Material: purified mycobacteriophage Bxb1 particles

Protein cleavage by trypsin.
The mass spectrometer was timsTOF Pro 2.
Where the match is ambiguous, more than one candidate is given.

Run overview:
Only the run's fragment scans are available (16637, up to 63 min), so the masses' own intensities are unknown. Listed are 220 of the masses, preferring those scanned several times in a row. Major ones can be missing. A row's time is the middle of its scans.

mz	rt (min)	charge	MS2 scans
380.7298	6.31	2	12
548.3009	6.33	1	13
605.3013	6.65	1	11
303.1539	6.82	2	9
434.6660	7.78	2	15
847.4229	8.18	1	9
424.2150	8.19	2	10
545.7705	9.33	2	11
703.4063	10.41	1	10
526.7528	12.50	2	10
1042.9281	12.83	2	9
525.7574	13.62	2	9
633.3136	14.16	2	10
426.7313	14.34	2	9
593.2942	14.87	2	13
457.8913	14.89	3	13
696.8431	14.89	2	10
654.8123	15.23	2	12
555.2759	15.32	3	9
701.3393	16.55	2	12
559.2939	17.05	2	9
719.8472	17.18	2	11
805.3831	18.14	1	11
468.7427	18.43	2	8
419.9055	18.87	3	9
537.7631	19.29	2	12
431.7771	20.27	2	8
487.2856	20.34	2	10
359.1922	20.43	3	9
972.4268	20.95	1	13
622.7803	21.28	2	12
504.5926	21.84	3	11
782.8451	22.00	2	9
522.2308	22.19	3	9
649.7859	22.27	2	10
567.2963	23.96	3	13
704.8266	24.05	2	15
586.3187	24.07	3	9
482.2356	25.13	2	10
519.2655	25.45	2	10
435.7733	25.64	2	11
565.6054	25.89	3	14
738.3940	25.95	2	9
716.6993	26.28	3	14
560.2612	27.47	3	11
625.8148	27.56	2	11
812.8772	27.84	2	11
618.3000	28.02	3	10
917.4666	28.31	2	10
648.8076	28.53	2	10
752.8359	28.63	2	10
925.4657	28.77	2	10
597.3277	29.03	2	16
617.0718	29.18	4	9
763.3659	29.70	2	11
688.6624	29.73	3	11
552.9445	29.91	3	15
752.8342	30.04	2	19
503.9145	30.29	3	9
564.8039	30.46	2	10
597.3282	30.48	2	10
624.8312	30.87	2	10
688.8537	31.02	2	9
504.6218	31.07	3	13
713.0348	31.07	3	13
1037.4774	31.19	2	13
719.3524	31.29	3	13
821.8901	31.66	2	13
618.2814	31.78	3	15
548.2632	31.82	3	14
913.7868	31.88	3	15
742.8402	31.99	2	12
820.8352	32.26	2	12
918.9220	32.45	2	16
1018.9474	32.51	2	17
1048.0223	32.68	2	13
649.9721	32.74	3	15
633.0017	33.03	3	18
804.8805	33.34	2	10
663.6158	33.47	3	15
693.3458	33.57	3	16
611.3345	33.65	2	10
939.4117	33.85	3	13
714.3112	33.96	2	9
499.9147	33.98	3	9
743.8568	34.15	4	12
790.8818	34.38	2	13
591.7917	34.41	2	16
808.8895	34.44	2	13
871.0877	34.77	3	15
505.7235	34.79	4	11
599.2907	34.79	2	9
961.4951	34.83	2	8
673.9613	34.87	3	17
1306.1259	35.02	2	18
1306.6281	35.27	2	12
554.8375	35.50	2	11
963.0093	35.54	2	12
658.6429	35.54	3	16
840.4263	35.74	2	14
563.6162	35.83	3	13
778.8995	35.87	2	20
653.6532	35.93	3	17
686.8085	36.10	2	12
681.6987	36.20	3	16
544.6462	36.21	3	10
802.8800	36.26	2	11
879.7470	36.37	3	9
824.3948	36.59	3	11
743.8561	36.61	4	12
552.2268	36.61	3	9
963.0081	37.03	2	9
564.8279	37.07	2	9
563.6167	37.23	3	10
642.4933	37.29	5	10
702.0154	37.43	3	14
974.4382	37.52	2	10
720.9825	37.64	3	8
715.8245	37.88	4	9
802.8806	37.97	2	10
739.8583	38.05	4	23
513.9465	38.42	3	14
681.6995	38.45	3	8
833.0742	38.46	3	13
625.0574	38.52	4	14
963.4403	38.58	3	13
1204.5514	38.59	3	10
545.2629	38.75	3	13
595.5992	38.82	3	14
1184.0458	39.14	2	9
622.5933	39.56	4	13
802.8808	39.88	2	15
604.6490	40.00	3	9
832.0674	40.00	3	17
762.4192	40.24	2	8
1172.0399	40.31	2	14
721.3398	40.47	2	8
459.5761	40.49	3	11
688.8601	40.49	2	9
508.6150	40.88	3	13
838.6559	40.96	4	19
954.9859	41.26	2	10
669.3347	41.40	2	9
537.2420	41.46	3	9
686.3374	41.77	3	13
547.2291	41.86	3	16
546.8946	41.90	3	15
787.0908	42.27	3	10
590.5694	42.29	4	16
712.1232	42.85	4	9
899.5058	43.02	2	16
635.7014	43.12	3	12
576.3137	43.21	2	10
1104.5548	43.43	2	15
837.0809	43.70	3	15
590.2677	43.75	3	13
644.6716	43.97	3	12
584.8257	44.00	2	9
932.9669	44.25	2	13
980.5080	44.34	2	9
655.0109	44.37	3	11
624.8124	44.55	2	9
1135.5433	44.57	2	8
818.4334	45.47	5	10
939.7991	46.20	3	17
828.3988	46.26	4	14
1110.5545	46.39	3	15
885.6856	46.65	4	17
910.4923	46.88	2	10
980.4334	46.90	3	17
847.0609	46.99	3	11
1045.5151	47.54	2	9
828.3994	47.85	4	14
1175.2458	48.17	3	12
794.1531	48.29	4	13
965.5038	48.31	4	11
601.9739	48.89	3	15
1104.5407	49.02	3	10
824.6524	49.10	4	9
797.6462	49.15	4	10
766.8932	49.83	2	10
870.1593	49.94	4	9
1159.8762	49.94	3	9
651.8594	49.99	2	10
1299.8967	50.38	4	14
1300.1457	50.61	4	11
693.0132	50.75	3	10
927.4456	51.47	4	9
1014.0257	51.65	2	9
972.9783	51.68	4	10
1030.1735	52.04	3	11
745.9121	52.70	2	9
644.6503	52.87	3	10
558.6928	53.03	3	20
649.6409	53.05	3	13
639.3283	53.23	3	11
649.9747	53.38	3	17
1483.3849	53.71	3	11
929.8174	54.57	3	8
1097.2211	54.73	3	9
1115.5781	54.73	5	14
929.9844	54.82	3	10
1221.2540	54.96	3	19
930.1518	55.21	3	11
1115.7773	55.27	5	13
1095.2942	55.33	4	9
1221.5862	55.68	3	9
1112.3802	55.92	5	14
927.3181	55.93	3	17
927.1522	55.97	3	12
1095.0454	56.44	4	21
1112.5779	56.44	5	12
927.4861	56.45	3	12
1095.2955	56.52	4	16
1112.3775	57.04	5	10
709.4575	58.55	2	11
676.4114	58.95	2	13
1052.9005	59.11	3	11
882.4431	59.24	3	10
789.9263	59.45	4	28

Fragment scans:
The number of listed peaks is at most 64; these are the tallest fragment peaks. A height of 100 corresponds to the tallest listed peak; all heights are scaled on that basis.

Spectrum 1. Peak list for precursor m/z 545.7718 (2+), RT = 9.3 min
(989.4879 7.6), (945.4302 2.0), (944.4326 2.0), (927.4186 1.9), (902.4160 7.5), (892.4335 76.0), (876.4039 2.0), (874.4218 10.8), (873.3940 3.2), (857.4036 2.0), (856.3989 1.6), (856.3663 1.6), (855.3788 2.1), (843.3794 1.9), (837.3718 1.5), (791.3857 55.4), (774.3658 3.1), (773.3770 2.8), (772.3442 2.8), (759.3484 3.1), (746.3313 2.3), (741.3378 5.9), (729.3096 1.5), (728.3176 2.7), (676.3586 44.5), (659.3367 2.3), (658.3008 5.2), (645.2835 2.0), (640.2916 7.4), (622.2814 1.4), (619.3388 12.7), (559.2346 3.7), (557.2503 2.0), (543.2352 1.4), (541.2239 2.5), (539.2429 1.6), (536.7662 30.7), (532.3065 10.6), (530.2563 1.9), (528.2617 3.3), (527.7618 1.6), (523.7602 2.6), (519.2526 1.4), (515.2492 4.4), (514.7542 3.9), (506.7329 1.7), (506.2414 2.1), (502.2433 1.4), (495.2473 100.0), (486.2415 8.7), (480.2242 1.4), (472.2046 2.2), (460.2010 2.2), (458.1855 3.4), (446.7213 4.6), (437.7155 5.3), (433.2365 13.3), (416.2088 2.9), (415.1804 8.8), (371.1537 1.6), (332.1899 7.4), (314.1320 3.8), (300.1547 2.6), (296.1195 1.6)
Assigned peaks:
332.1899: y3 +NAK
433.2365: y4 +T
532.3065: y5 +V
619.3388: y6 +S
676.3586: y7 +G
791.3857: y8 +D
892.4335: y9 +T
446.7213: y9++
989.4879: y10 +P
495.2473: y10++
300.1547: b3 +TPT
415.1804: b4 +D
472.2046: b5 +G
559.2346: b6 +S
658.3008: b7 +V
759.3484: b8 +T
873.3940: b9 +N
944.4326: b10 +A
416.2088: y4-NH3
659.3367: y7-NH3
773.3770: y8-H2O
774.3658: y8-NH3
874.4218: y9-H2O
437.7155: y9-H2O++
486.2415: y10-H2O++
541.2239: b6-H2O
640.2916: b7-H2O
741.3378: b8-H2O
855.3788: b9-H2O
856.3663: b9-NH3
536.7662: prec-H2O++
314.1320: int PTD
371.1537: int PTDG
458.1855: int PTDGS
557.2503: int PTDGSV
945.4302: b10 isotope
Possible peptides:
1) TPTDGSVTNAK, probability 99%
Protein: Minor tail protein gp31 C-terminal domain-containing protein (4, Q9B0B7)

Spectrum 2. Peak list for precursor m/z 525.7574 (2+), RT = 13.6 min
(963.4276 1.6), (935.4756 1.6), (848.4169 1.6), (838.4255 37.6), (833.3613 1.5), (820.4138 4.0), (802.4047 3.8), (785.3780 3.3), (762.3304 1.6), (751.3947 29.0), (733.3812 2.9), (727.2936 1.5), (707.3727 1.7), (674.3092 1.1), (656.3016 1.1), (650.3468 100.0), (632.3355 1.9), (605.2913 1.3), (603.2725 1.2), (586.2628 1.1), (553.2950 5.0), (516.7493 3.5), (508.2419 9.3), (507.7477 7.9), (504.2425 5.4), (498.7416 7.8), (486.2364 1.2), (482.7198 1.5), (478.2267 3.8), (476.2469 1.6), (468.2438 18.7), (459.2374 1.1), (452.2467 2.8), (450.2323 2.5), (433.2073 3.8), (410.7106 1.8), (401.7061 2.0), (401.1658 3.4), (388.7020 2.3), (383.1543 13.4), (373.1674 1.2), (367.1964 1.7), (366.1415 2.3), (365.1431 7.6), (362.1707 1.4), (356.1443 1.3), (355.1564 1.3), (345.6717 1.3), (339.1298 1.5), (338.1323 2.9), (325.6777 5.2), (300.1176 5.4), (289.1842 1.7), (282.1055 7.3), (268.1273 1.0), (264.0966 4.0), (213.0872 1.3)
Assigned peaks:
289.1842: y3 +AAK
452.2467: y4 +Y
553.2950: y5 +T
650.3468: y6 +P
325.6777: y6++
751.3947: y7 +T
838.4255: y8 +S
935.4756: y9 +P
468.2438: y9++
213.0872: b2 +DP
300.1176: b3 +S
401.1658: b4 +T
762.3304: b7 +PTY
833.3613: b8 +A
632.3355: y6-H2O
733.3812: y7-H2O
367.1964: y7-H2O++
820.4138: y8-H2O
410.7106: y8-H2O++
459.2374: y9-H2O++
282.1055: b3-H2O
383.1543: b4-H2O
373.1674: a4
516.7493: prec-H2O++
362.1707: int PTY
433.2073: int PTYA
504.2425: int PTYAA
Possible peptides:
1) DPSTPTYAAK, probability 99%
Protein: Portal protein (11, Q9B0B0)

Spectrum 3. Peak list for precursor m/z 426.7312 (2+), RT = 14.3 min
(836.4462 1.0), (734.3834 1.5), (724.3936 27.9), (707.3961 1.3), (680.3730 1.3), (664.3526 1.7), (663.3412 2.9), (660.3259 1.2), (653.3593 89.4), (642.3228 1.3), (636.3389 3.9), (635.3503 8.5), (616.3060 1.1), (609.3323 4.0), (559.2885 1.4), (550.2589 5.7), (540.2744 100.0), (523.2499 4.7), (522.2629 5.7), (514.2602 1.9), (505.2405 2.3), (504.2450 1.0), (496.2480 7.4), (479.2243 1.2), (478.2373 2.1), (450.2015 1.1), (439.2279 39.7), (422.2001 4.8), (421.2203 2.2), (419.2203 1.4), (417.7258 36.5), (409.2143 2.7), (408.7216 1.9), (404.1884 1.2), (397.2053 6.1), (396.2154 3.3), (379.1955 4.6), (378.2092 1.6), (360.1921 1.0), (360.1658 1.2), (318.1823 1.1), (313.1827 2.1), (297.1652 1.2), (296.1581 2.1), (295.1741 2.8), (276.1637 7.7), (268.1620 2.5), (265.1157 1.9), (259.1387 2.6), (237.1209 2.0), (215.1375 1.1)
Assigned peaks:
276.1637: y2 +TR
439.2279: y3 +Y
540.2744: y4 +T
653.3593: y5 +L
724.3936: y6 +A
313.1827: b3 +QAL
259.1387: y2-NH3
421.2203: y3-H2O
422.2001: y3-NH3
522.2629: y4-H2O
523.2499: y4-NH3
635.3503: y5-H2O
636.3389: y5-NH3
318.1823: y5-H2O++
295.1741: b3-H2O
296.1581: b3-NH3
396.2154: b4-H2O
397.2053: b4-NH3
559.2885: b5-H2O
660.3259: b6-H2O
417.7258: prec-H2O++
215.1375: int LT
237.1209: int TY-CO
265.1157: int TY
Possible peptides:
1) QALTYTR, probability 99%
Protein: Tapemeasure protein (22, Q9B099)

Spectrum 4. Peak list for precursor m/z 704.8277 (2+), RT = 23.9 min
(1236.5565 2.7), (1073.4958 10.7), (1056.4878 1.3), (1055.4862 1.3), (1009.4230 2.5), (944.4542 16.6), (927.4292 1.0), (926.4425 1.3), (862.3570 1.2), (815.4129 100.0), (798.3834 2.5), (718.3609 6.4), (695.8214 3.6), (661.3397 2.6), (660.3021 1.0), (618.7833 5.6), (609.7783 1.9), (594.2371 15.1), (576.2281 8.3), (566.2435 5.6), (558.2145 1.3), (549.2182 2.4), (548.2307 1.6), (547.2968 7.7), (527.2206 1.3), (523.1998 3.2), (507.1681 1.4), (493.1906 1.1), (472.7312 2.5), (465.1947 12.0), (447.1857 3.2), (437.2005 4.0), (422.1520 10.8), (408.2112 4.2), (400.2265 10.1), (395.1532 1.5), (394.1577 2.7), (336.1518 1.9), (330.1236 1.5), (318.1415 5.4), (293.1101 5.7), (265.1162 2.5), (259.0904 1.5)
Assigned peaks:
400.2265: y4
547.2968: y5 +F
661.3397: y6 +N
718.3609: y7 +G
815.4129: y8 +P
408.2112: y8++
944.4542: y9 +E
472.7312: y9++
1073.4958: y10 +E
1236.5565: y11 +Y
618.7833: y11++
336.1518: b3 +ATY
465.1947: b4 +E
594.2371: b5 +E
862.3570: b8 +PGN
1009.4230: b9 +F
798.3834: y8-NH3
926.4425: y9-H2O
927.4292: y9-NH3
1055.4862: y10-H2O
609.7783: y11-H2O++
660.3021: y12-H2O++
318.1415: b3-H2O
447.1857: b4-H2O
576.2281: b5-H2O
437.2005: a4
566.2435: a5
695.8214: prec-H2O++
259.0904: int EE
265.1162: int TY
293.1101: int YE
394.1577: int TYE
422.1520: int YEE
523.1998: int TYEE
1056.4878: y10-H2O isotope
Possible peptides:
1) ATYEEPGNFPGAR, probability 99%
Protein: Minor tail protein (23, Q9B098)

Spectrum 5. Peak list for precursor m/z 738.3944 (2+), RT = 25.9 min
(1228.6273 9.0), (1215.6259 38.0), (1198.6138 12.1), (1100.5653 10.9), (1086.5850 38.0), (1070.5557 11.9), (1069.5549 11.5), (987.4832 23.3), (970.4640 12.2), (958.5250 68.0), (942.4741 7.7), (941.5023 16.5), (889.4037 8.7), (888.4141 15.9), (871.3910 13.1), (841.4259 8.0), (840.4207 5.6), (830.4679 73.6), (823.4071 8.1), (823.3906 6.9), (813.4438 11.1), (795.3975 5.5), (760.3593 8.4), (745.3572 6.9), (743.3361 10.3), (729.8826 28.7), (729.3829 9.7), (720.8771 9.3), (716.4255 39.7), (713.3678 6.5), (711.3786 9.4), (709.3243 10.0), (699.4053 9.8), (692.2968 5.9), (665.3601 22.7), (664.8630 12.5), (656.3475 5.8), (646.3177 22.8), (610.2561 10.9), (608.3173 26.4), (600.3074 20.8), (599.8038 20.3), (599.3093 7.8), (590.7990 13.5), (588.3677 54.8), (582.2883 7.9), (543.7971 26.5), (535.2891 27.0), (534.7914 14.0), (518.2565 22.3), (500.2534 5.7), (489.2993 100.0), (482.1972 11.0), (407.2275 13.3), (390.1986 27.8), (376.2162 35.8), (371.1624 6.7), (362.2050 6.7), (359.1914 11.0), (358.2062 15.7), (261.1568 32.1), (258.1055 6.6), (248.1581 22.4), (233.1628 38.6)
Assigned peaks:
248.1581: y2 +TK
376.2162: y3 +Q
489.2993: y4 +L
588.3677: y5 +V
716.4255: y6 +Q
830.4679: y7 +N
958.5250: y8 +Q
1086.5850: y9 +Q
543.7971: y9++
1215.6259: y10 +E
608.3173: y10++
664.8630: y11++ +L
261.1568: b2 +FL
390.1986: b3 +E
518.2565: b4 +Q
646.3177: b5 +Q
760.3593: b6 +N
888.4141: b7 +Q
987.4832: b8 +V
1100.5653: b9 +L
1228.6273: b10 +Q
358.2062: y3-H2O
359.1914: y3-NH3
699.4053: y6-NH3
813.4438: y7-NH3
407.2275: y7-NH3++
941.5023: y8-NH3
1069.5549: y9-NH3
534.7914: y9-H2O++
599.3093: y10-H2O++
599.8038: y10-NH3++
656.3475: y11-NH3++
500.2534: b4-H2O
743.3361: b6-NH3
871.3910: b7-NH3
970.4640: b8-NH3
233.1628: a2
362.2050: a3
729.3829: prec-H2O++
729.8826: prec-NH3++
258.1055: int EQ
371.1624: int QQN
600.3074: y10-NH3++ isotope
1070.5557: y9-NH3 isotope
Possible peptides:
1) FLEQQNQVLQTK, probability 99%
Protein: Keratin, type II cytoskeletal 1 (KRT1, P04264, Homo sapiens) (or a close relative), a common contaminant

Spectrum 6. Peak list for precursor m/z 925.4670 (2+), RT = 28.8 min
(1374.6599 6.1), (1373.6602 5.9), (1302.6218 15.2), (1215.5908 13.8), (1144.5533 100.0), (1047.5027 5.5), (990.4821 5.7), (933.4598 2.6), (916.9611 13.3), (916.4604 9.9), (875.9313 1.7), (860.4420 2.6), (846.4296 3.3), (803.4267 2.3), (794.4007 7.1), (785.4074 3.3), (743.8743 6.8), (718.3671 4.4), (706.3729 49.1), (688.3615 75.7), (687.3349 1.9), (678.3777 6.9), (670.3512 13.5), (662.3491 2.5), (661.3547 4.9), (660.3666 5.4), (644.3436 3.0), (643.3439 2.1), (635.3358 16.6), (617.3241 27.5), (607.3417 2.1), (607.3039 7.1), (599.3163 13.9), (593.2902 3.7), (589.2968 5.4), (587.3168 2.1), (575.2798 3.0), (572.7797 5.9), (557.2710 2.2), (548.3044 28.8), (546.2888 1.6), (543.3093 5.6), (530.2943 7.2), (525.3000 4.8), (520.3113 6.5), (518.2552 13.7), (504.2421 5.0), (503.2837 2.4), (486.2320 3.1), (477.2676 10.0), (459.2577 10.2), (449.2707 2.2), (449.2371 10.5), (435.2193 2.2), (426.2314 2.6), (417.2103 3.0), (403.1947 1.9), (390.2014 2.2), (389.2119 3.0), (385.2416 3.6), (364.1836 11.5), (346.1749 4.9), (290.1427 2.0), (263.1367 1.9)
Assigned peaks:
290.1427: y2 +DR
389.2119: y3 +V
518.2552: y4 +E
617.3241: y5 +V
718.3671: y6 +T
846.4296: y7 +Q
933.4598: y8 +S
990.4821: y9 +G
1047.5027: y10 +G
1144.5533: y11 +P
572.7797: y11++
1215.5908: y12 +A
1302.6218: y13 +S
1373.6602: y14 +A
687.3349: y14++
743.8743: y15++ +L
794.4007: y16++ +T
875.9313: y17++ +Y
263.1367: b2 +VY
364.1836: b3 +T
477.2676: b4 +L
548.3044: b5 +A
635.3358: b6 +S
706.3729: b7 +A
803.4267: b8 +P
860.4420: b9 +G
599.3163: y5-H2O
346.1749: b3-H2O
459.2577: b4-H2O
530.2943: b5-H2O
688.3615: b7-H2O
785.4074: b8-H2O
449.2707: a4
520.3113: a5
607.3417: a6
678.3777: a7
916.4604: prec-H2O++
449.2371: int YTLA
916.9611: prec-H2O++ isotope
1374.6599: y14 isotope
Possible peptides:
1) VYTLASAPGGSQTVEVDR, probability 99%
Protein: Minor tail protein (5, Q9B0B6)

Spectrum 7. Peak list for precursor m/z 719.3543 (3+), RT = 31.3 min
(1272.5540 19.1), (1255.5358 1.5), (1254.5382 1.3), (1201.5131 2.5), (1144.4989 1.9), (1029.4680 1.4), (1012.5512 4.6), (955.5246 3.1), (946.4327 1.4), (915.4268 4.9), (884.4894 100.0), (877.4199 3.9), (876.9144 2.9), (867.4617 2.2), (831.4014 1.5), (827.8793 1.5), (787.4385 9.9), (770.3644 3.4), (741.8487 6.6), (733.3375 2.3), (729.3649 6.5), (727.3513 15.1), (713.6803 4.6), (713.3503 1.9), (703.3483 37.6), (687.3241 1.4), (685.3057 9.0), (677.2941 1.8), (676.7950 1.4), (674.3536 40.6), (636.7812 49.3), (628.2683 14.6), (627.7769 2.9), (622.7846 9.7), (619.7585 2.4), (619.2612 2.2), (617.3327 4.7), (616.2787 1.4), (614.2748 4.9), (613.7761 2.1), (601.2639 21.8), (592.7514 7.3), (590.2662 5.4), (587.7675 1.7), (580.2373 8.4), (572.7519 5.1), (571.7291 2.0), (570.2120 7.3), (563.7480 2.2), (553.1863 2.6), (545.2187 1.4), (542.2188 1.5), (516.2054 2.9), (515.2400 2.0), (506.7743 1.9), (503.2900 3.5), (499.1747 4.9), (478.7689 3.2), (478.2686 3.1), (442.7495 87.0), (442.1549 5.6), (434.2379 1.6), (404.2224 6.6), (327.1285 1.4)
Assigned peaks:
404.2224: y4
503.2900: y5 +V
617.3327: y6 +N
674.3536: y7 +G
787.4385: y8 +I
884.4894: y9 +P
442.7495: y9++
955.5246: y10 +A
478.2686: y10++
1012.5512: y11 +G
506.7743: y11++
727.3513: y15++
590.2662: b5
703.3483: b6 +L
915.4268: b8 +PD
1029.4680: b9 +N
515.2400: b9++
1144.4989: b10 +D
572.7519: b10++
1201.5131: b11 +G
601.2639: b11++
1272.5540: b12 +A
636.7812: b12++
685.3057: b13++ +P
741.8487: b14++ +I
770.3644: b15++ +G
876.9144: b17++ +NV
867.4617: y9-NH3
434.2379: y9-NH3++
563.7480: b10-H2O++
592.7514: b11-NH3++
1254.5382: b12-H2O
1255.5358: b12-NH3
627.7769: b12-H2O++
628.2683: b12-NH3++
676.7950: b13-NH3++
733.3375: b14-NH3++
713.3503: prec-H2O+++
713.6803: prec-NH3+++
327.1285: int PDN
442.1549: int PDND
499.1747: int PDNDG
570.2120: int PDNDGA
478.7689: y10++ isotope
677.2941: b13-NH3++ isotope
877.4199: b17++ isotope
Possible peptides:
1) GRDFNLPDNDGAPIGNVGATR, probability 99%
Protein: Minor tail protein (29, Q9B092)

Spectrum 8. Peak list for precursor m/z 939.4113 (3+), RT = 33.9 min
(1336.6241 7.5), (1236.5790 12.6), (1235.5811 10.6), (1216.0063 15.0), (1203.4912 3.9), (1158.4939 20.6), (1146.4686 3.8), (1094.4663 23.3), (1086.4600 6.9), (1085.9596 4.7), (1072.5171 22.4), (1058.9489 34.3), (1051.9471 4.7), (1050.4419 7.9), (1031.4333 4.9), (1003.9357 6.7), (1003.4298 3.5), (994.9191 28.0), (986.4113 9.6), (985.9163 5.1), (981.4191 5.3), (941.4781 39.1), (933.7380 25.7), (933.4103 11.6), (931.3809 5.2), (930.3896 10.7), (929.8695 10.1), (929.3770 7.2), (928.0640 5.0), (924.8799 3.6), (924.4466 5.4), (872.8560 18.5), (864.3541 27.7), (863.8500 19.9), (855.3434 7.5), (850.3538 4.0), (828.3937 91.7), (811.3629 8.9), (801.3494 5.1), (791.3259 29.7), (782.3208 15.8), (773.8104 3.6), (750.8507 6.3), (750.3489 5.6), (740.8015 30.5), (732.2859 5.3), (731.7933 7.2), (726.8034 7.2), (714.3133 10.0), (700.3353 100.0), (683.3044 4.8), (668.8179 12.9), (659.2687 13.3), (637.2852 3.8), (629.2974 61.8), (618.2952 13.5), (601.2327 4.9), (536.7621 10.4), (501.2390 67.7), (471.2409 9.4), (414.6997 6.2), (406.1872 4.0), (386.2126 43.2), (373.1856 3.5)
Assigned peaks:
386.2126: y3 +PNR
501.2390: y4 +D
629.2974: y5 +Q
700.3353: y6 +A
828.3937: y7 +Q
414.6997: y7++
941.4781: y8 +L
471.2409: y8++
1072.5171: y9 +M
536.7621: y9++
1235.5811: y10 +Y
618.2952: y10++
1336.6241: y11 +T
668.8179: y11++
750.3489: y12++ +Y
1051.9471: y18++
601.2327: b5
714.3133: b6 +L
801.3494: b7 +S
930.3896: b8 +E
1031.4333: b9 +T
1146.4686: b10 +D
1203.4912: b11 +G
659.2687: b12++ +N
740.8015: b13++ +Y
791.3259: b14++ +T
872.8560: b15++ +Y
994.9191: b17++ +ML
1058.9489: b18++ +Q
1094.4663: b19++ +A
1158.4939: b20++ +Q
1216.0063: b21++ +D
683.3044: y6-NH3
811.3629: y7-NH3
406.1872: y7-NH3++
924.4466: y8-NH3
731.7933: b13-H2O++
732.2859: b13-NH3++
782.3208: b14-H2O++
863.8500: b15-H2O++
929.3770: b16-H2O++
929.8695: b16-NH3++
985.9163: b17-H2O++
986.4113: b17-NH3++
1050.4419: b18-NH3++
1085.9596: b19-NH3++
933.4103: prec-H2O+++
933.7380: prec-NH3+++
750.8507: y12++ isotope
864.3541: b15-H2O++ isotope
1086.4600: b19-NH3++ isotope
1236.5790: y10 isotope
Possible peptides:
1) NHEGYLSETDGNYTYMLQAQDPNR, probability 99%
Protein: Head-to-tail adaptor (15, Q9B0A6)

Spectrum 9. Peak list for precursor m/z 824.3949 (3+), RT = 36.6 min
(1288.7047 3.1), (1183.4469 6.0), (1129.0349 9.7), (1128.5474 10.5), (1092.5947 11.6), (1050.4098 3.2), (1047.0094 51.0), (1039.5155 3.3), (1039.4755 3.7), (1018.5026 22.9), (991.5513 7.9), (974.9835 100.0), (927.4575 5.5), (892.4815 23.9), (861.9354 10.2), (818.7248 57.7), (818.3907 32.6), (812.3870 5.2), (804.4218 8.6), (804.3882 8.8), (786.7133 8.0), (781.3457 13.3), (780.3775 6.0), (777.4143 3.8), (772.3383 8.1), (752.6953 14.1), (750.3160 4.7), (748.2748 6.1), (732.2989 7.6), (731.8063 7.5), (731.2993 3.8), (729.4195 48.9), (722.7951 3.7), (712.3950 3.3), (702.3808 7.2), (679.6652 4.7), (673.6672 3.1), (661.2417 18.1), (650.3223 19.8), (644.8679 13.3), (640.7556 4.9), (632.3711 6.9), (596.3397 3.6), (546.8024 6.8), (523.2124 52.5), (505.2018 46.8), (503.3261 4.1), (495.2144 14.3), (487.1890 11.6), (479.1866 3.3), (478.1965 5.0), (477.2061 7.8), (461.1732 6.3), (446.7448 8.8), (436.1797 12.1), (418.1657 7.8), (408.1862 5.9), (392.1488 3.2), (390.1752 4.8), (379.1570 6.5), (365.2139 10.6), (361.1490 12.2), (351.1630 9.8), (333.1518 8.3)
Assigned peaks:
503.3261: y4
632.3711: y5 +E
729.4195: y6 +P
365.2139: y6++
892.4815: y7 +Y
446.7448: y7++
991.5513: y8 +V
1092.5947: y9 +T
546.8024: y9++
596.3397: y10++ +V
1288.7047: y11 +P
644.8679: y11++
702.3808: y12++ +D
804.4218: y14++ +GF
861.9354: y15++ +D
974.9835: y17++ +PE
1018.5026: y18++ +S
1047.0094: y19++ +G
1128.5474: y20++ +Y
752.6953: y20+++
379.1570: b4
436.1797: b5 +G
523.2124: b6 +S
1183.4469: b12
712.3950: y6-NH3
361.1490: b4-H2O
418.1657: b5-H2O
505.2018: b6-H2O
731.2993: b8-H2O
1050.4098: b11-H2O
351.1630: a4
408.1862: a5
495.2144: a6
818.3907: prec-H2O+++
818.7248: prec-NH3+++
661.2417: int PEDGFD
Possible peptides:
1) GGTYGSPEDGFDPVTVYPEVTRK, probability 99%
Protein: Head-to-tail stopper (16, Q9B0A5)

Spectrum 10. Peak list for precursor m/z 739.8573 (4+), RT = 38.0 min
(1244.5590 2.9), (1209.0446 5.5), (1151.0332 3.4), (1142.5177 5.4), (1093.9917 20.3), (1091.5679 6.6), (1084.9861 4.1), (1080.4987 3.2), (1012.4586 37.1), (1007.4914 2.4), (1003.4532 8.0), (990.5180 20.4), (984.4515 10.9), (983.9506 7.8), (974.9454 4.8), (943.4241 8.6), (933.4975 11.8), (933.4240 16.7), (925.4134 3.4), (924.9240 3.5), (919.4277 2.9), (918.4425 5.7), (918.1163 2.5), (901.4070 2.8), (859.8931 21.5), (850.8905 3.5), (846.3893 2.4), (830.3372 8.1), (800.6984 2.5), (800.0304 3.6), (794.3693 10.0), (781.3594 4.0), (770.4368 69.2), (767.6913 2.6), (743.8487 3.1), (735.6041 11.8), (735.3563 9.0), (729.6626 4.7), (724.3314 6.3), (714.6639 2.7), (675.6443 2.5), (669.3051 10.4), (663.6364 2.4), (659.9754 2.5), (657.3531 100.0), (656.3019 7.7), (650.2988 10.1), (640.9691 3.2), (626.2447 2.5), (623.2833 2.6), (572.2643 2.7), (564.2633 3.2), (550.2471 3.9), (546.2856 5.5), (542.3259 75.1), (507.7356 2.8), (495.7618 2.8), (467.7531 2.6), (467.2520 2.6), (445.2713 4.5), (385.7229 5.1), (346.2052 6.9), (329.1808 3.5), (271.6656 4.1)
Assigned peaks:
346.2052: y3 +QAK
445.2713: y4 +V
542.3259: y5 +P
271.6656: y5++
657.3531: y6 +D
329.1808: y6++
770.4368: y7 +L
385.7229: y7++
933.4975: y8 +Y
467.2520: y8++
990.5180: y9 +G
495.7618: y9++
1091.5679: y10 +T
546.2856: y10++
1007.4914: y18++
918.1163: y25+++
830.3372: b8
943.4241: b9 +I
507.7356: b10++ +A
1142.5177: b11 +Q
743.8487: b14++ +TKD
794.3693: b15++ +T
859.8931: b16++ +M
933.4240: b17++ +F
983.9506: b18++ +T
656.3019: b18+++
1012.4586: b19++ +G
1093.9917: b20++ +Y
729.6626: b20+++
925.4134: b9-H2O
850.8905: b16-H2O++
924.9240: b17-NH3++
974.9454: b18-H2O++
1003.4532: b19-H2O++
1084.9861: b20-H2O++
735.3563: prec-H2O++++
735.6041: prec-NH3++++
467.7531: y8++ isotope
918.4425: y25+++ isotope
984.4515: b18++ isotope
Possible peptides:
1) GFSADHSQIAQTKDTMFTGYLDPVQAK, probability 99%
Protein: Major capsid protein (14, Q9B0A7)

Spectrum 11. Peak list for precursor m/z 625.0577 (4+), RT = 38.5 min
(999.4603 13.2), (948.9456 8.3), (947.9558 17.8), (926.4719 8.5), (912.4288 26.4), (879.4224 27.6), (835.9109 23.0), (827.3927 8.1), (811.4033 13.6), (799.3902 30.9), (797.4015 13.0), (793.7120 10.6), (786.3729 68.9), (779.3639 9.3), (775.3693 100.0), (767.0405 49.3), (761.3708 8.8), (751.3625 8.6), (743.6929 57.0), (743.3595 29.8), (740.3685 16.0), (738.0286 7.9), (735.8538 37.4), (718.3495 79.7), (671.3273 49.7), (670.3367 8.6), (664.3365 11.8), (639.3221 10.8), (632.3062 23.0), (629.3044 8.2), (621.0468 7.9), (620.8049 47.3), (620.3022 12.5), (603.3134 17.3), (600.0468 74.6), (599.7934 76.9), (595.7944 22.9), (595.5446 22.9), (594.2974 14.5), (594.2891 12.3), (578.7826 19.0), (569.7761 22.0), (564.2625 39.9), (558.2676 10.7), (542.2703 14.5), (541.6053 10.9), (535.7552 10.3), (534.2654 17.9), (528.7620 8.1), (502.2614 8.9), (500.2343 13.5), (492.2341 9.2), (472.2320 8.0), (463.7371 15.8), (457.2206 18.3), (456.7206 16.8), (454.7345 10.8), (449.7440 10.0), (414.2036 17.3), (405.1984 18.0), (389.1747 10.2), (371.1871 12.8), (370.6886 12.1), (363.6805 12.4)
Assigned peaks:
534.2654: y4
718.3495: y6 +PS
775.3693: y7 +G
912.4288: y8 +H
456.7206: y8++
999.4603: y9 +S
500.2343: y9++
535.7552: y10++ +A
564.2625: y11++ +G
620.8049: y12++ +L
671.3273: y13++ +T
735.8538: y14++ +E
786.3729: y15++ +T
835.9109: y16++ +V
879.4224: y17++ +S
947.9558: y18++ +H
632.3062: y18+++
743.3595: y21+++ +GYL
767.0405: y22+++ +A
799.3902: y23+++ +P
599.7934: y23++++
603.3134: b6
740.3685: b7 +H
370.6886: b7++
827.3927: b8 +S
414.2036: b8++
926.4719: b9 +V
463.7371: b9++
578.7826: b11++ +TE
629.3044: b12++ +T
405.1984: b8-H2O++
454.7345: b9-H2O++
569.7761: b11-H2O++
620.3022: b12-H2O++
502.2614: int PAGYL
639.3221: int PAGYLH
457.2206: y8++ isotope
600.0468: y23++++ isotope
743.6929: y21+++ isotope
Possible peptides:
1) TPAGYLHSVTETLGASHGPSPFDR, probability 99%
Protein: Tail terminator (18, Q9B0A3)

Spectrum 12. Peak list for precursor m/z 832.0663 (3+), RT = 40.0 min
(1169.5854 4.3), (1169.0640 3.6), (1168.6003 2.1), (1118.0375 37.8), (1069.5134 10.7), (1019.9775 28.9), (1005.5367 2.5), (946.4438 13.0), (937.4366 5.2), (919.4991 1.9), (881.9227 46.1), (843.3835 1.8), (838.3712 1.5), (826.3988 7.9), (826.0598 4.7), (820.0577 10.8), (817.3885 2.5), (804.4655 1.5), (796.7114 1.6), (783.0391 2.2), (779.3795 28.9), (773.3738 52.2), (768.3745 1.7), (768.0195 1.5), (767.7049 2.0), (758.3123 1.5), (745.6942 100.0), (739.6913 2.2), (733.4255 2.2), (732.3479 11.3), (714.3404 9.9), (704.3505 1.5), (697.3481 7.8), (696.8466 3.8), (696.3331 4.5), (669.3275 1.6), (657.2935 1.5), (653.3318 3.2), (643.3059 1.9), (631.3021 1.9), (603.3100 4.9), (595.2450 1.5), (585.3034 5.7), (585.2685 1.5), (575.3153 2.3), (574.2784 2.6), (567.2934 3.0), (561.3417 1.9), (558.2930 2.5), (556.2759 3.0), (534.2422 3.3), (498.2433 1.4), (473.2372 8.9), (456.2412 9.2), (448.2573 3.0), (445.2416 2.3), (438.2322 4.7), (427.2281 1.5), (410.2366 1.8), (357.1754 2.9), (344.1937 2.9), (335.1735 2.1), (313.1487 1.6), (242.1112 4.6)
Assigned peaks:
335.1735: y3 +MGK
448.2573: y4 +L
561.3417: y5 +L
733.4255: y7 +AT
804.4655: y8 +A
1005.5367: y10 +SN
1168.6003: y11 +Y
653.3318: y12++ +H
696.8466: y13++ +S
881.9227: y17++
946.4438: y18++ +E
1019.9775: y19++ +F
1069.5134: y20++ +V
1118.0375: y21++ +P
745.6942: y21+++
779.3795: y22+++ +T
357.1754: b4
456.2412: b5 +V
603.3100: b6 +F
732.3479: b7 +E
937.4366: y18-H2O++
242.1112: b3-H2O
438.2322: b5-H2O
585.3034: b6-H2O
714.3404: b7-H2O
575.3153: a6
826.0598: prec-H2O+++
344.1937: int PVF
445.2416: int TPVF
473.2372: int PVFE
595.2450: int PGTDSH
826.3988: prec-H2O+++ isotope
Possible peptides:
1) ASTPVFEPGTDSHYSNAATLLMGK, probability 99%
Protein: Minor tail protein (30, Q9B091)

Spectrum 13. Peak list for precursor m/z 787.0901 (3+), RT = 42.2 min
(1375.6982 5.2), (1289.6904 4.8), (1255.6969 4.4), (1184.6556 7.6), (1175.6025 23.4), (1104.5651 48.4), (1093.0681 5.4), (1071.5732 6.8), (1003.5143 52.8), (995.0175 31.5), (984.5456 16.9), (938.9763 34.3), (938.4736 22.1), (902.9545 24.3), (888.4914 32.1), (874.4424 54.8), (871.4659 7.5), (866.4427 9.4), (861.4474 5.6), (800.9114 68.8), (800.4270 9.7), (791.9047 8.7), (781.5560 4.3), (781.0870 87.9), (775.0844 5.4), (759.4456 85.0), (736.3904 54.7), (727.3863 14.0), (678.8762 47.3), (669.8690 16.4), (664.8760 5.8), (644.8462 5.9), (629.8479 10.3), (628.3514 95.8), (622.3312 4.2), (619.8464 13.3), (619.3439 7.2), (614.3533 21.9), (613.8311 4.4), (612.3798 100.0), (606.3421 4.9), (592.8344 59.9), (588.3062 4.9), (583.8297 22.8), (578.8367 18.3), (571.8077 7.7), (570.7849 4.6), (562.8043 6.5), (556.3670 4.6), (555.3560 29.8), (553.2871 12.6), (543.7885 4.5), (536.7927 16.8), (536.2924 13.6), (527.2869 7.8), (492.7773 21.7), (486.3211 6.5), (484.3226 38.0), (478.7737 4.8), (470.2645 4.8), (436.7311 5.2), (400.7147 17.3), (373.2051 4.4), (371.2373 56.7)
Assigned peaks:
371.2373: y3 +PVR
484.3226: y4 +L
555.3560: y5 +A
612.3798: y6 +G
759.4456: y7 +F
888.4914: y8 +E
1003.5143: y9 +D
1104.5651: y10 +T
1175.6025: y11 +A
588.3062: y11++
644.8462: y12++ +L
800.4270: b7
400.7147: b7++
871.4659: b8 +A
984.5456: b9 +I
492.7773: b9++
1071.5732: b10 +S
536.2924: b10++
1184.6556: b11 +L
592.8344: b11++
1255.6969: b12 +A
628.3514: b12++
678.8762: b13++ +T
736.3904: b14++ +D
800.9114: b15++ +E
874.4424: b16++ +F
902.9545: b17++ +G
938.4736: b18++ +A
995.0175: b19++ +L
1093.0681: b21++ +PV
543.7885: y10-H2O++
527.2869: b10-H2O++
583.8297: b11-H2O++
619.3439: b12-H2O++
619.8464: b12-NH3++
669.8690: b13-H2O++
727.3863: b14-H2O++
791.9047: b15-H2O++
781.0870: prec-H2O+++
373.2051: int SLAT
536.7927: b10++ isotope
938.9763: b18++ isotope
Possible peptides:
1) ASLKREDAISLATDEFGALPVR, probability 99%
Protein: Major tail protein (19, Q9B0A2)

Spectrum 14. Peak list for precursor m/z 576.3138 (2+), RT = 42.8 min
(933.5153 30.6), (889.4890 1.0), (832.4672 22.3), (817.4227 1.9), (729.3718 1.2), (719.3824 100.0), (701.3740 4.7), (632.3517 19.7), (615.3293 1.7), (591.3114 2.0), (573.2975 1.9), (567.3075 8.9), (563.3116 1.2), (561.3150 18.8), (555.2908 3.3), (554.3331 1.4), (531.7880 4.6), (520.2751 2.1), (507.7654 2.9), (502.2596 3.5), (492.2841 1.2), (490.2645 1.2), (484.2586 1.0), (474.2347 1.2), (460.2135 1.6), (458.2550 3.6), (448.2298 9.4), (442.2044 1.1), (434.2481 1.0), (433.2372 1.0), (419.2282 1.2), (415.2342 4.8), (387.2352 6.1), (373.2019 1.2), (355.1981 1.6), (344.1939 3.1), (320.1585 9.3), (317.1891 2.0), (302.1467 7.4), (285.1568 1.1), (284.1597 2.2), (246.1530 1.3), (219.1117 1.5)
Assigned peaks:
246.1530: y2 +AR
317.1891: y3 +A
448.2298: y4 +M
561.3150: y5 +I
632.3517: y6 +A
719.3824: y7 +S
832.4672: y8 +I
933.5153: y9 +T
219.1117: b2 +AF
320.1585: b3 +T
520.2751: b5 +IS
591.3114: b6 +A
615.3293: y6-NH3
701.3740: y7-H2O
458.2550: y9-H2O++
531.7880: y10-H2O++
302.1467: b3-H2O
415.2342: b4-H2O
502.2596: b5-H2O
573.2975: b6-H2O
817.4227: b8-H2O
563.3116: a6
567.3075: prec-H2O++
Possible peptides:
1) AFTISAIMAAR, probability 99%
Protein: Minor tail protein (25, Q9B096)

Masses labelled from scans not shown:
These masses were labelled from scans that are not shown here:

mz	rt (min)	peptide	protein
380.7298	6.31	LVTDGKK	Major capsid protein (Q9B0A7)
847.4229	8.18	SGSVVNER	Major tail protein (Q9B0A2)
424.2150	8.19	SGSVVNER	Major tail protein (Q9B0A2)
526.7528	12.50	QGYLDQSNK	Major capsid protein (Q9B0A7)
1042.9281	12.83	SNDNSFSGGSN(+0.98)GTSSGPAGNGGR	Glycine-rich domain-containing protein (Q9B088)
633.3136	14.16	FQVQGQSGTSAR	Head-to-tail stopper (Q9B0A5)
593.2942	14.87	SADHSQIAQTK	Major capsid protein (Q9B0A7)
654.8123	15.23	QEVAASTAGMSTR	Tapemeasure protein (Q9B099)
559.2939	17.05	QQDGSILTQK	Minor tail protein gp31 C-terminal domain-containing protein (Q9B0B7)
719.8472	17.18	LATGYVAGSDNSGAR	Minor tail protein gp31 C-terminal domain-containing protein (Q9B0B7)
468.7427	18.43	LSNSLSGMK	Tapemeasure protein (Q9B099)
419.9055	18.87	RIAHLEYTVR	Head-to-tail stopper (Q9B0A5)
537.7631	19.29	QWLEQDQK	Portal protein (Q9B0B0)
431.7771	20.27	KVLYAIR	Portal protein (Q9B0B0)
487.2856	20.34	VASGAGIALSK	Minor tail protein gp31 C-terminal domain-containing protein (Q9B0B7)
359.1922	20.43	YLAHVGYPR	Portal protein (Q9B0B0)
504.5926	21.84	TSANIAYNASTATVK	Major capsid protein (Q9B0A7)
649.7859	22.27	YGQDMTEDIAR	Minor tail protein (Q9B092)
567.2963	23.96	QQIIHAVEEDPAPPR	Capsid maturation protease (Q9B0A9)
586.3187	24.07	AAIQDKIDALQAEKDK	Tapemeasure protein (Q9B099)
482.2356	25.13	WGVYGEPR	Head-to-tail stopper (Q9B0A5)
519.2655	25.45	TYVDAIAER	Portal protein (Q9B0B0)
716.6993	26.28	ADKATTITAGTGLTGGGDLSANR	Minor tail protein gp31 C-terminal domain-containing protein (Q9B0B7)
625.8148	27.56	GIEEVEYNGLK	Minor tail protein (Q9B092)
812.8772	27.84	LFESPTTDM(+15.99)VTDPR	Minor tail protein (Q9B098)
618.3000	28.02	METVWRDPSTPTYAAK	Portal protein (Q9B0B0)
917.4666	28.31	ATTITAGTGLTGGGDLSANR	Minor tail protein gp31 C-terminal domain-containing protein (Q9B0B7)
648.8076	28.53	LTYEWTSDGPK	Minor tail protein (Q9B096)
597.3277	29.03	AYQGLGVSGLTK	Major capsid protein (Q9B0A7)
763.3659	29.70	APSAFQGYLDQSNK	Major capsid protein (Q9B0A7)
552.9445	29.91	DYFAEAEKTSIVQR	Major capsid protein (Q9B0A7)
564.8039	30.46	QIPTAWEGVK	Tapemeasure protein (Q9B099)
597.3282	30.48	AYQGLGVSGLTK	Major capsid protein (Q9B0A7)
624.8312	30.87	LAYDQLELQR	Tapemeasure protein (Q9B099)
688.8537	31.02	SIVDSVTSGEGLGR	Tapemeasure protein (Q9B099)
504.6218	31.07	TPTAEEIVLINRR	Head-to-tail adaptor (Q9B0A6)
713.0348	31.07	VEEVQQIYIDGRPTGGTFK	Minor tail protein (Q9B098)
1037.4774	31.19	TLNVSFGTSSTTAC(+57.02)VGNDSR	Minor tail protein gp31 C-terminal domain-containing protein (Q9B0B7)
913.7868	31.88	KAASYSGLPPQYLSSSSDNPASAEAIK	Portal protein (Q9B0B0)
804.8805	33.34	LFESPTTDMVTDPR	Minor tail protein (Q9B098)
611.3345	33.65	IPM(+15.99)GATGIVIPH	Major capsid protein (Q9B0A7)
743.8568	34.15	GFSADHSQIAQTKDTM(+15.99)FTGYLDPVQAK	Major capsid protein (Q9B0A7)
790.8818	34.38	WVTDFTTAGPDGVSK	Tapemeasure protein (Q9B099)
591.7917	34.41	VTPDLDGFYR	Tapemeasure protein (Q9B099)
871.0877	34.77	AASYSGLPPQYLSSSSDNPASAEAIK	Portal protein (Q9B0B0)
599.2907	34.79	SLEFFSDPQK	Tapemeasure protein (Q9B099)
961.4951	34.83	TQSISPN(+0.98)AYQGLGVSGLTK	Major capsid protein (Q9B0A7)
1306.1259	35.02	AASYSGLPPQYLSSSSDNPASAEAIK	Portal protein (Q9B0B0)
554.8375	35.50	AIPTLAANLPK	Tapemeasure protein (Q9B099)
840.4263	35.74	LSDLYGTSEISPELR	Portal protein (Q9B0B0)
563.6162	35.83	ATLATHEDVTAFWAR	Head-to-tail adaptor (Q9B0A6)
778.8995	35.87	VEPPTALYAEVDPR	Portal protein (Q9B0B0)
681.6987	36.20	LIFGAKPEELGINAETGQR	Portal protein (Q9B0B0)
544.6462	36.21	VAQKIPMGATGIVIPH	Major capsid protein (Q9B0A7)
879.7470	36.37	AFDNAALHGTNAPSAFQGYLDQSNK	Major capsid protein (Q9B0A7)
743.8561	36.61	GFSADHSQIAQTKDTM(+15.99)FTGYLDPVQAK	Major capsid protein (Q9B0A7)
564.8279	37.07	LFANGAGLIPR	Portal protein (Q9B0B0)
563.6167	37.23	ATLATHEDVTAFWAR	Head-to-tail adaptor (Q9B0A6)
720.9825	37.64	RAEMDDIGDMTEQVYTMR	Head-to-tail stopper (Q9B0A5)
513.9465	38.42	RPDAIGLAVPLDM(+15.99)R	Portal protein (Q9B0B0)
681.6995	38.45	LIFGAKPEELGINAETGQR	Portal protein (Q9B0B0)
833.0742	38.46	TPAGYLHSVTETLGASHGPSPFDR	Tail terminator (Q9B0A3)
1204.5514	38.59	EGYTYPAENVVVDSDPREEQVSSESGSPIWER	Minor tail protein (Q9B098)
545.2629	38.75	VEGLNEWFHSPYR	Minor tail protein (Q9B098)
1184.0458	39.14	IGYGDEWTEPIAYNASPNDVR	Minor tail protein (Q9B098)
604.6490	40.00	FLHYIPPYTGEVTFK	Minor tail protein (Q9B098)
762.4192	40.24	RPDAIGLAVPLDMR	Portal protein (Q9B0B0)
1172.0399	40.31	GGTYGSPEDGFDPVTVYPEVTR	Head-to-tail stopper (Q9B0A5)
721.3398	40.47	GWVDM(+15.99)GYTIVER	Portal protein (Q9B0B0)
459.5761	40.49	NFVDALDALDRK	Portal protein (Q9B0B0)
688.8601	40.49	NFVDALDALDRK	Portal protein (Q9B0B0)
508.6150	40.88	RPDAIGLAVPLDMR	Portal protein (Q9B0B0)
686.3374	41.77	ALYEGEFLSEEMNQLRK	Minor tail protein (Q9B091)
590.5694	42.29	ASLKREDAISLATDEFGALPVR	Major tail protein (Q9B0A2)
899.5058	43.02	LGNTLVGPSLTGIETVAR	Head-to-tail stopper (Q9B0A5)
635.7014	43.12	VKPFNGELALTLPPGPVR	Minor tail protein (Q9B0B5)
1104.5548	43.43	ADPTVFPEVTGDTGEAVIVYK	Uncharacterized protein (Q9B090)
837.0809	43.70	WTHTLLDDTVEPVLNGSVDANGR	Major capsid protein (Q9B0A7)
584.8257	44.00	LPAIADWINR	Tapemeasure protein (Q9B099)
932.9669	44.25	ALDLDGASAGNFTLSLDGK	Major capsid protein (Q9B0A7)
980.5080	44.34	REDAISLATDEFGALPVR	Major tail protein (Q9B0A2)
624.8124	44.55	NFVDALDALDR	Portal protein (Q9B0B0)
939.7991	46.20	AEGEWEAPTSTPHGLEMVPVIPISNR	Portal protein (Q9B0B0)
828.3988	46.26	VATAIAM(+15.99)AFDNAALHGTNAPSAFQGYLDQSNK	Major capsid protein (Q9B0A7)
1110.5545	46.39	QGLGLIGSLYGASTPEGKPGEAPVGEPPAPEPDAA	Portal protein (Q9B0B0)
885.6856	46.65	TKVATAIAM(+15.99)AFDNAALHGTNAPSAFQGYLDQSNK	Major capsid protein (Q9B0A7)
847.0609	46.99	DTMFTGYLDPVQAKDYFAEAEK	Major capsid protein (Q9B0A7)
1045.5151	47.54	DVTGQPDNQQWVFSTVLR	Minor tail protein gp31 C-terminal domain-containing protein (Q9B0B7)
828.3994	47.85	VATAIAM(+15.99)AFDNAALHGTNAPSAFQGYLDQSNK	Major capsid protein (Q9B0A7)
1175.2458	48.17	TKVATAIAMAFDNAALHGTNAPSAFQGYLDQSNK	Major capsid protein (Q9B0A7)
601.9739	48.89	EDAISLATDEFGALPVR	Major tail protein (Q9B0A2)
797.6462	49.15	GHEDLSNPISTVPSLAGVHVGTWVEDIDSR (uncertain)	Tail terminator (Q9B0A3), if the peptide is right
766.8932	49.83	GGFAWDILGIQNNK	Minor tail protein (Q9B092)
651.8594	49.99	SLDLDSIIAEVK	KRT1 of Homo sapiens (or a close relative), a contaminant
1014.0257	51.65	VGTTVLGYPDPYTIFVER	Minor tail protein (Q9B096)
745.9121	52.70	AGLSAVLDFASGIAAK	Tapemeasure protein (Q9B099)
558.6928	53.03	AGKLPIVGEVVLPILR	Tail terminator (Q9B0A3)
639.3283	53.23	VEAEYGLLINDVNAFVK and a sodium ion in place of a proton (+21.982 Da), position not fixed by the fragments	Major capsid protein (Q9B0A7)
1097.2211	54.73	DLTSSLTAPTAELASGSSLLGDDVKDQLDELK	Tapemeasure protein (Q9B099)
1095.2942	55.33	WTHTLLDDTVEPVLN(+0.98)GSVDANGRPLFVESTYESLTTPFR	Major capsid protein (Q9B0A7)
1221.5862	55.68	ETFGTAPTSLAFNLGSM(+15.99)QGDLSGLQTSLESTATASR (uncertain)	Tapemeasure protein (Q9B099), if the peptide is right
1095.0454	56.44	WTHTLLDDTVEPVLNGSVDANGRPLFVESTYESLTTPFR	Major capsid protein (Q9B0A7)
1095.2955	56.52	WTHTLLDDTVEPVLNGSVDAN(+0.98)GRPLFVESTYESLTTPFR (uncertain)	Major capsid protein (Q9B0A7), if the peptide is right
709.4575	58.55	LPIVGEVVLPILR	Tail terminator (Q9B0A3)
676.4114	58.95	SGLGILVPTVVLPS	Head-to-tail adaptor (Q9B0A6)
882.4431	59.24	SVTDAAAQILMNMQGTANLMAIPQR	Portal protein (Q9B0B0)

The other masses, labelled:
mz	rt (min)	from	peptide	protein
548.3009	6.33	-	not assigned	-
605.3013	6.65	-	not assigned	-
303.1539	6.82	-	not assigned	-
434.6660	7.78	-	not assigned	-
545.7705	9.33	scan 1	TPTDGSVTNAK	Minor tail protein gp31 C-terminal domain-containing protein (Q9B0B7)
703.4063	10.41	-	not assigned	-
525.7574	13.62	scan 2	DPSTPTYAAK	Portal protein (Q9B0B0)
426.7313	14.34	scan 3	QALTYTR	Tapemeasure protein (Q9B099)
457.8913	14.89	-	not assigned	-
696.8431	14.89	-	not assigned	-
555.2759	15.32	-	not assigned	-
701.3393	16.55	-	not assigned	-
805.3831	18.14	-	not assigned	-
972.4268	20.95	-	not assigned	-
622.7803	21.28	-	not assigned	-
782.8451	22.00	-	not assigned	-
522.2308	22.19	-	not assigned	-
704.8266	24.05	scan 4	ATYEEPGNFPGAR	Minor tail protein (Q9B098)
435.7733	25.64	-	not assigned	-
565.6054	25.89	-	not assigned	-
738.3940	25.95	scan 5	FLEQQNQVLQTK	KRT1 of Homo sapiens (or a close relative), a contaminant
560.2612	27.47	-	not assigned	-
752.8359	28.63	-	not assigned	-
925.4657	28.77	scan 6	VYTLASAPGGSQTVEVDR	Minor tail protein (Q9B0B6)
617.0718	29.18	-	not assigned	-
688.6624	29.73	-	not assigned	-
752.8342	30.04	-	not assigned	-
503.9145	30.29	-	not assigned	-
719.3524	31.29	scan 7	GRDFNLPDNDGAPIGNVGATR	Minor tail protein (Q9B092)
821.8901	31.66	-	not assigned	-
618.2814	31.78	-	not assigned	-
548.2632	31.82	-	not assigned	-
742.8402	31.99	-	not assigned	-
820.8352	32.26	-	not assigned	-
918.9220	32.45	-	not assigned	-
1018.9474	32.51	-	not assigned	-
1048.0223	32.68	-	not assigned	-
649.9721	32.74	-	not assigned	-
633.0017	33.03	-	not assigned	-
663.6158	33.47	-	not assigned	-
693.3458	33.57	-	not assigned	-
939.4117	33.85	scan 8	NHEGYLSETDGNYTYMLQAQDPNR	Head-to-tail adaptor (Q9B0A6)
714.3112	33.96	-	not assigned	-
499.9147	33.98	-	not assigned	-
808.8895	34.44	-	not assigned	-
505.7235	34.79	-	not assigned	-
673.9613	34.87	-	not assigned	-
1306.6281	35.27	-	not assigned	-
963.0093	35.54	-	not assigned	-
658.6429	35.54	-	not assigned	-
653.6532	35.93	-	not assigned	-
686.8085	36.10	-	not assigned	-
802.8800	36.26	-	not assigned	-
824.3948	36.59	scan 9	GGTYGSPEDGFDPVTVYPEVTRK	Head-to-tail stopper (Q9B0A5)
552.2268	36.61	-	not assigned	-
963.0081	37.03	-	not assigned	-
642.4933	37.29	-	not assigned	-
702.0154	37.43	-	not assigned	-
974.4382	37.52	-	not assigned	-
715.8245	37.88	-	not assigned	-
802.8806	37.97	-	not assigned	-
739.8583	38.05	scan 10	GFSADHSQIAQTKDTMFTGYLDPVQAK	Major capsid protein (Q9B0A7)
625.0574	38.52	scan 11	TPAGYLHSVTETLGASHGPSPFDR	Tail terminator (Q9B0A3)
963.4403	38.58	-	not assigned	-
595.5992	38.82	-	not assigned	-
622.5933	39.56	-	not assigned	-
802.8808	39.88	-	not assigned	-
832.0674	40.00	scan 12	ASTPVFEPGTDSHYSNAATLLMGK	Minor tail protein (Q9B091)
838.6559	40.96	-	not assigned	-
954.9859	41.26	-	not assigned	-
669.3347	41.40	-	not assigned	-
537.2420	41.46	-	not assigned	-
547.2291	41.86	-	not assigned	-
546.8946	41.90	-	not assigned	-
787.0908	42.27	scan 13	ASLKREDAISLATDEFGALPVR	Major tail protein (Q9B0A2)
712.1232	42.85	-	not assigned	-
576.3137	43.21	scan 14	AFTISAIMAAR	Minor tail protein (Q9B096)
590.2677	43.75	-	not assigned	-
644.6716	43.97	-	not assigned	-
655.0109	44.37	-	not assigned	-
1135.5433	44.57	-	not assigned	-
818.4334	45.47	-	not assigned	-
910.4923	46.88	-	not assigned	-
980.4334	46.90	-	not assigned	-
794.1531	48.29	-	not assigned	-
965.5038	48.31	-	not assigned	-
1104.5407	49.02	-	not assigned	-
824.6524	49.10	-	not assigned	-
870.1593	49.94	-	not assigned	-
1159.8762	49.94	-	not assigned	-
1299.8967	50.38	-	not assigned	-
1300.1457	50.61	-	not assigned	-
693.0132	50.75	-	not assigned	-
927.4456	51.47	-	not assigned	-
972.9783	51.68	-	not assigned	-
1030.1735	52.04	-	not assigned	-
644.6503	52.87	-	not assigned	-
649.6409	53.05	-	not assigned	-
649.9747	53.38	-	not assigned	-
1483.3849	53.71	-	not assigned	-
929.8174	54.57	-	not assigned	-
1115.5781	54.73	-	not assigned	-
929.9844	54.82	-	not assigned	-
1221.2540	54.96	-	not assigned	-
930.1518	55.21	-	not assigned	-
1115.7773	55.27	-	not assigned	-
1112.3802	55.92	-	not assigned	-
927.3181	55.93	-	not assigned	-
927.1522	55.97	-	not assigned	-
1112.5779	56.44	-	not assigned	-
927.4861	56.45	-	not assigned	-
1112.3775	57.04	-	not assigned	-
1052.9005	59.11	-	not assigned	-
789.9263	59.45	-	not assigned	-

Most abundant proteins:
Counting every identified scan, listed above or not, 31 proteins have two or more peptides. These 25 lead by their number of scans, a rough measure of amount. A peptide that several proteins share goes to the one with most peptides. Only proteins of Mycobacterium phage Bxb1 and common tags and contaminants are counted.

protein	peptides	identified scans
Major capsid protein (14, Q9B0A7)	138	1780
Portal protein (11, Q9B0B0)	60	740
Major tail protein (19, Q9B0A2)	42	694
Tapemeasure protein (22, Q9B099)	65	371
Minor tail protein (23, Q9B098)	38	254
Minor tail protein (25, Q9B096)	44	185
Keratin, type II cytoskeletal 1 (KRT1, P04264, Homo sapiens), a common contaminant	56	163
Minor tail protein gp31 C-terminal domain-containing protein (4, Q9B0B7)	17	158
Minor tail protein (30, Q9B091)	23	155
Head-to-tail stopper (16, Q9B0A5)	23	150
Head-to-tail adaptor (15, Q9B0A6)	15	135
Keratin, type I cytoskeletal 10 (KRT10, P13645, Homo sapiens), a common contaminant	37	131
Tail terminator (18, Q9B0A3)	10	105
Minor tail protein (29, Q9B092)	13	96
Keratin, type II cytoskeletal 2 epidermal (KRT2, P35908, Homo sapiens), a common contaminant	38	84
Capsid maturation protease (12, Q9B0A9)	21	70
Keratin, type I cytoskeletal 9 (KRT9, P35527, Homo sapiens), a common contaminant	25	60
Uncharacterized protein (31, Q9B090)	6	57
Glycine-rich domain-containing protein (33, Q9B088)	10	54
Albumin (ALB, P02769, Bos taurus), a common contaminant	22	32
Trypsin (P00761, Sus scrofa), a common contaminant	9	31
Minor tail protein (5, Q9B0B6)	3	31
Minor tail protein (6, Q9B0B5)	4	30
Keratin, type II cytoskeletal 5 (KRT5, P13647, Homo sapiens), a common contaminant	20	27
Head-to-tail connector protein (17, Q9B0A4)	7	18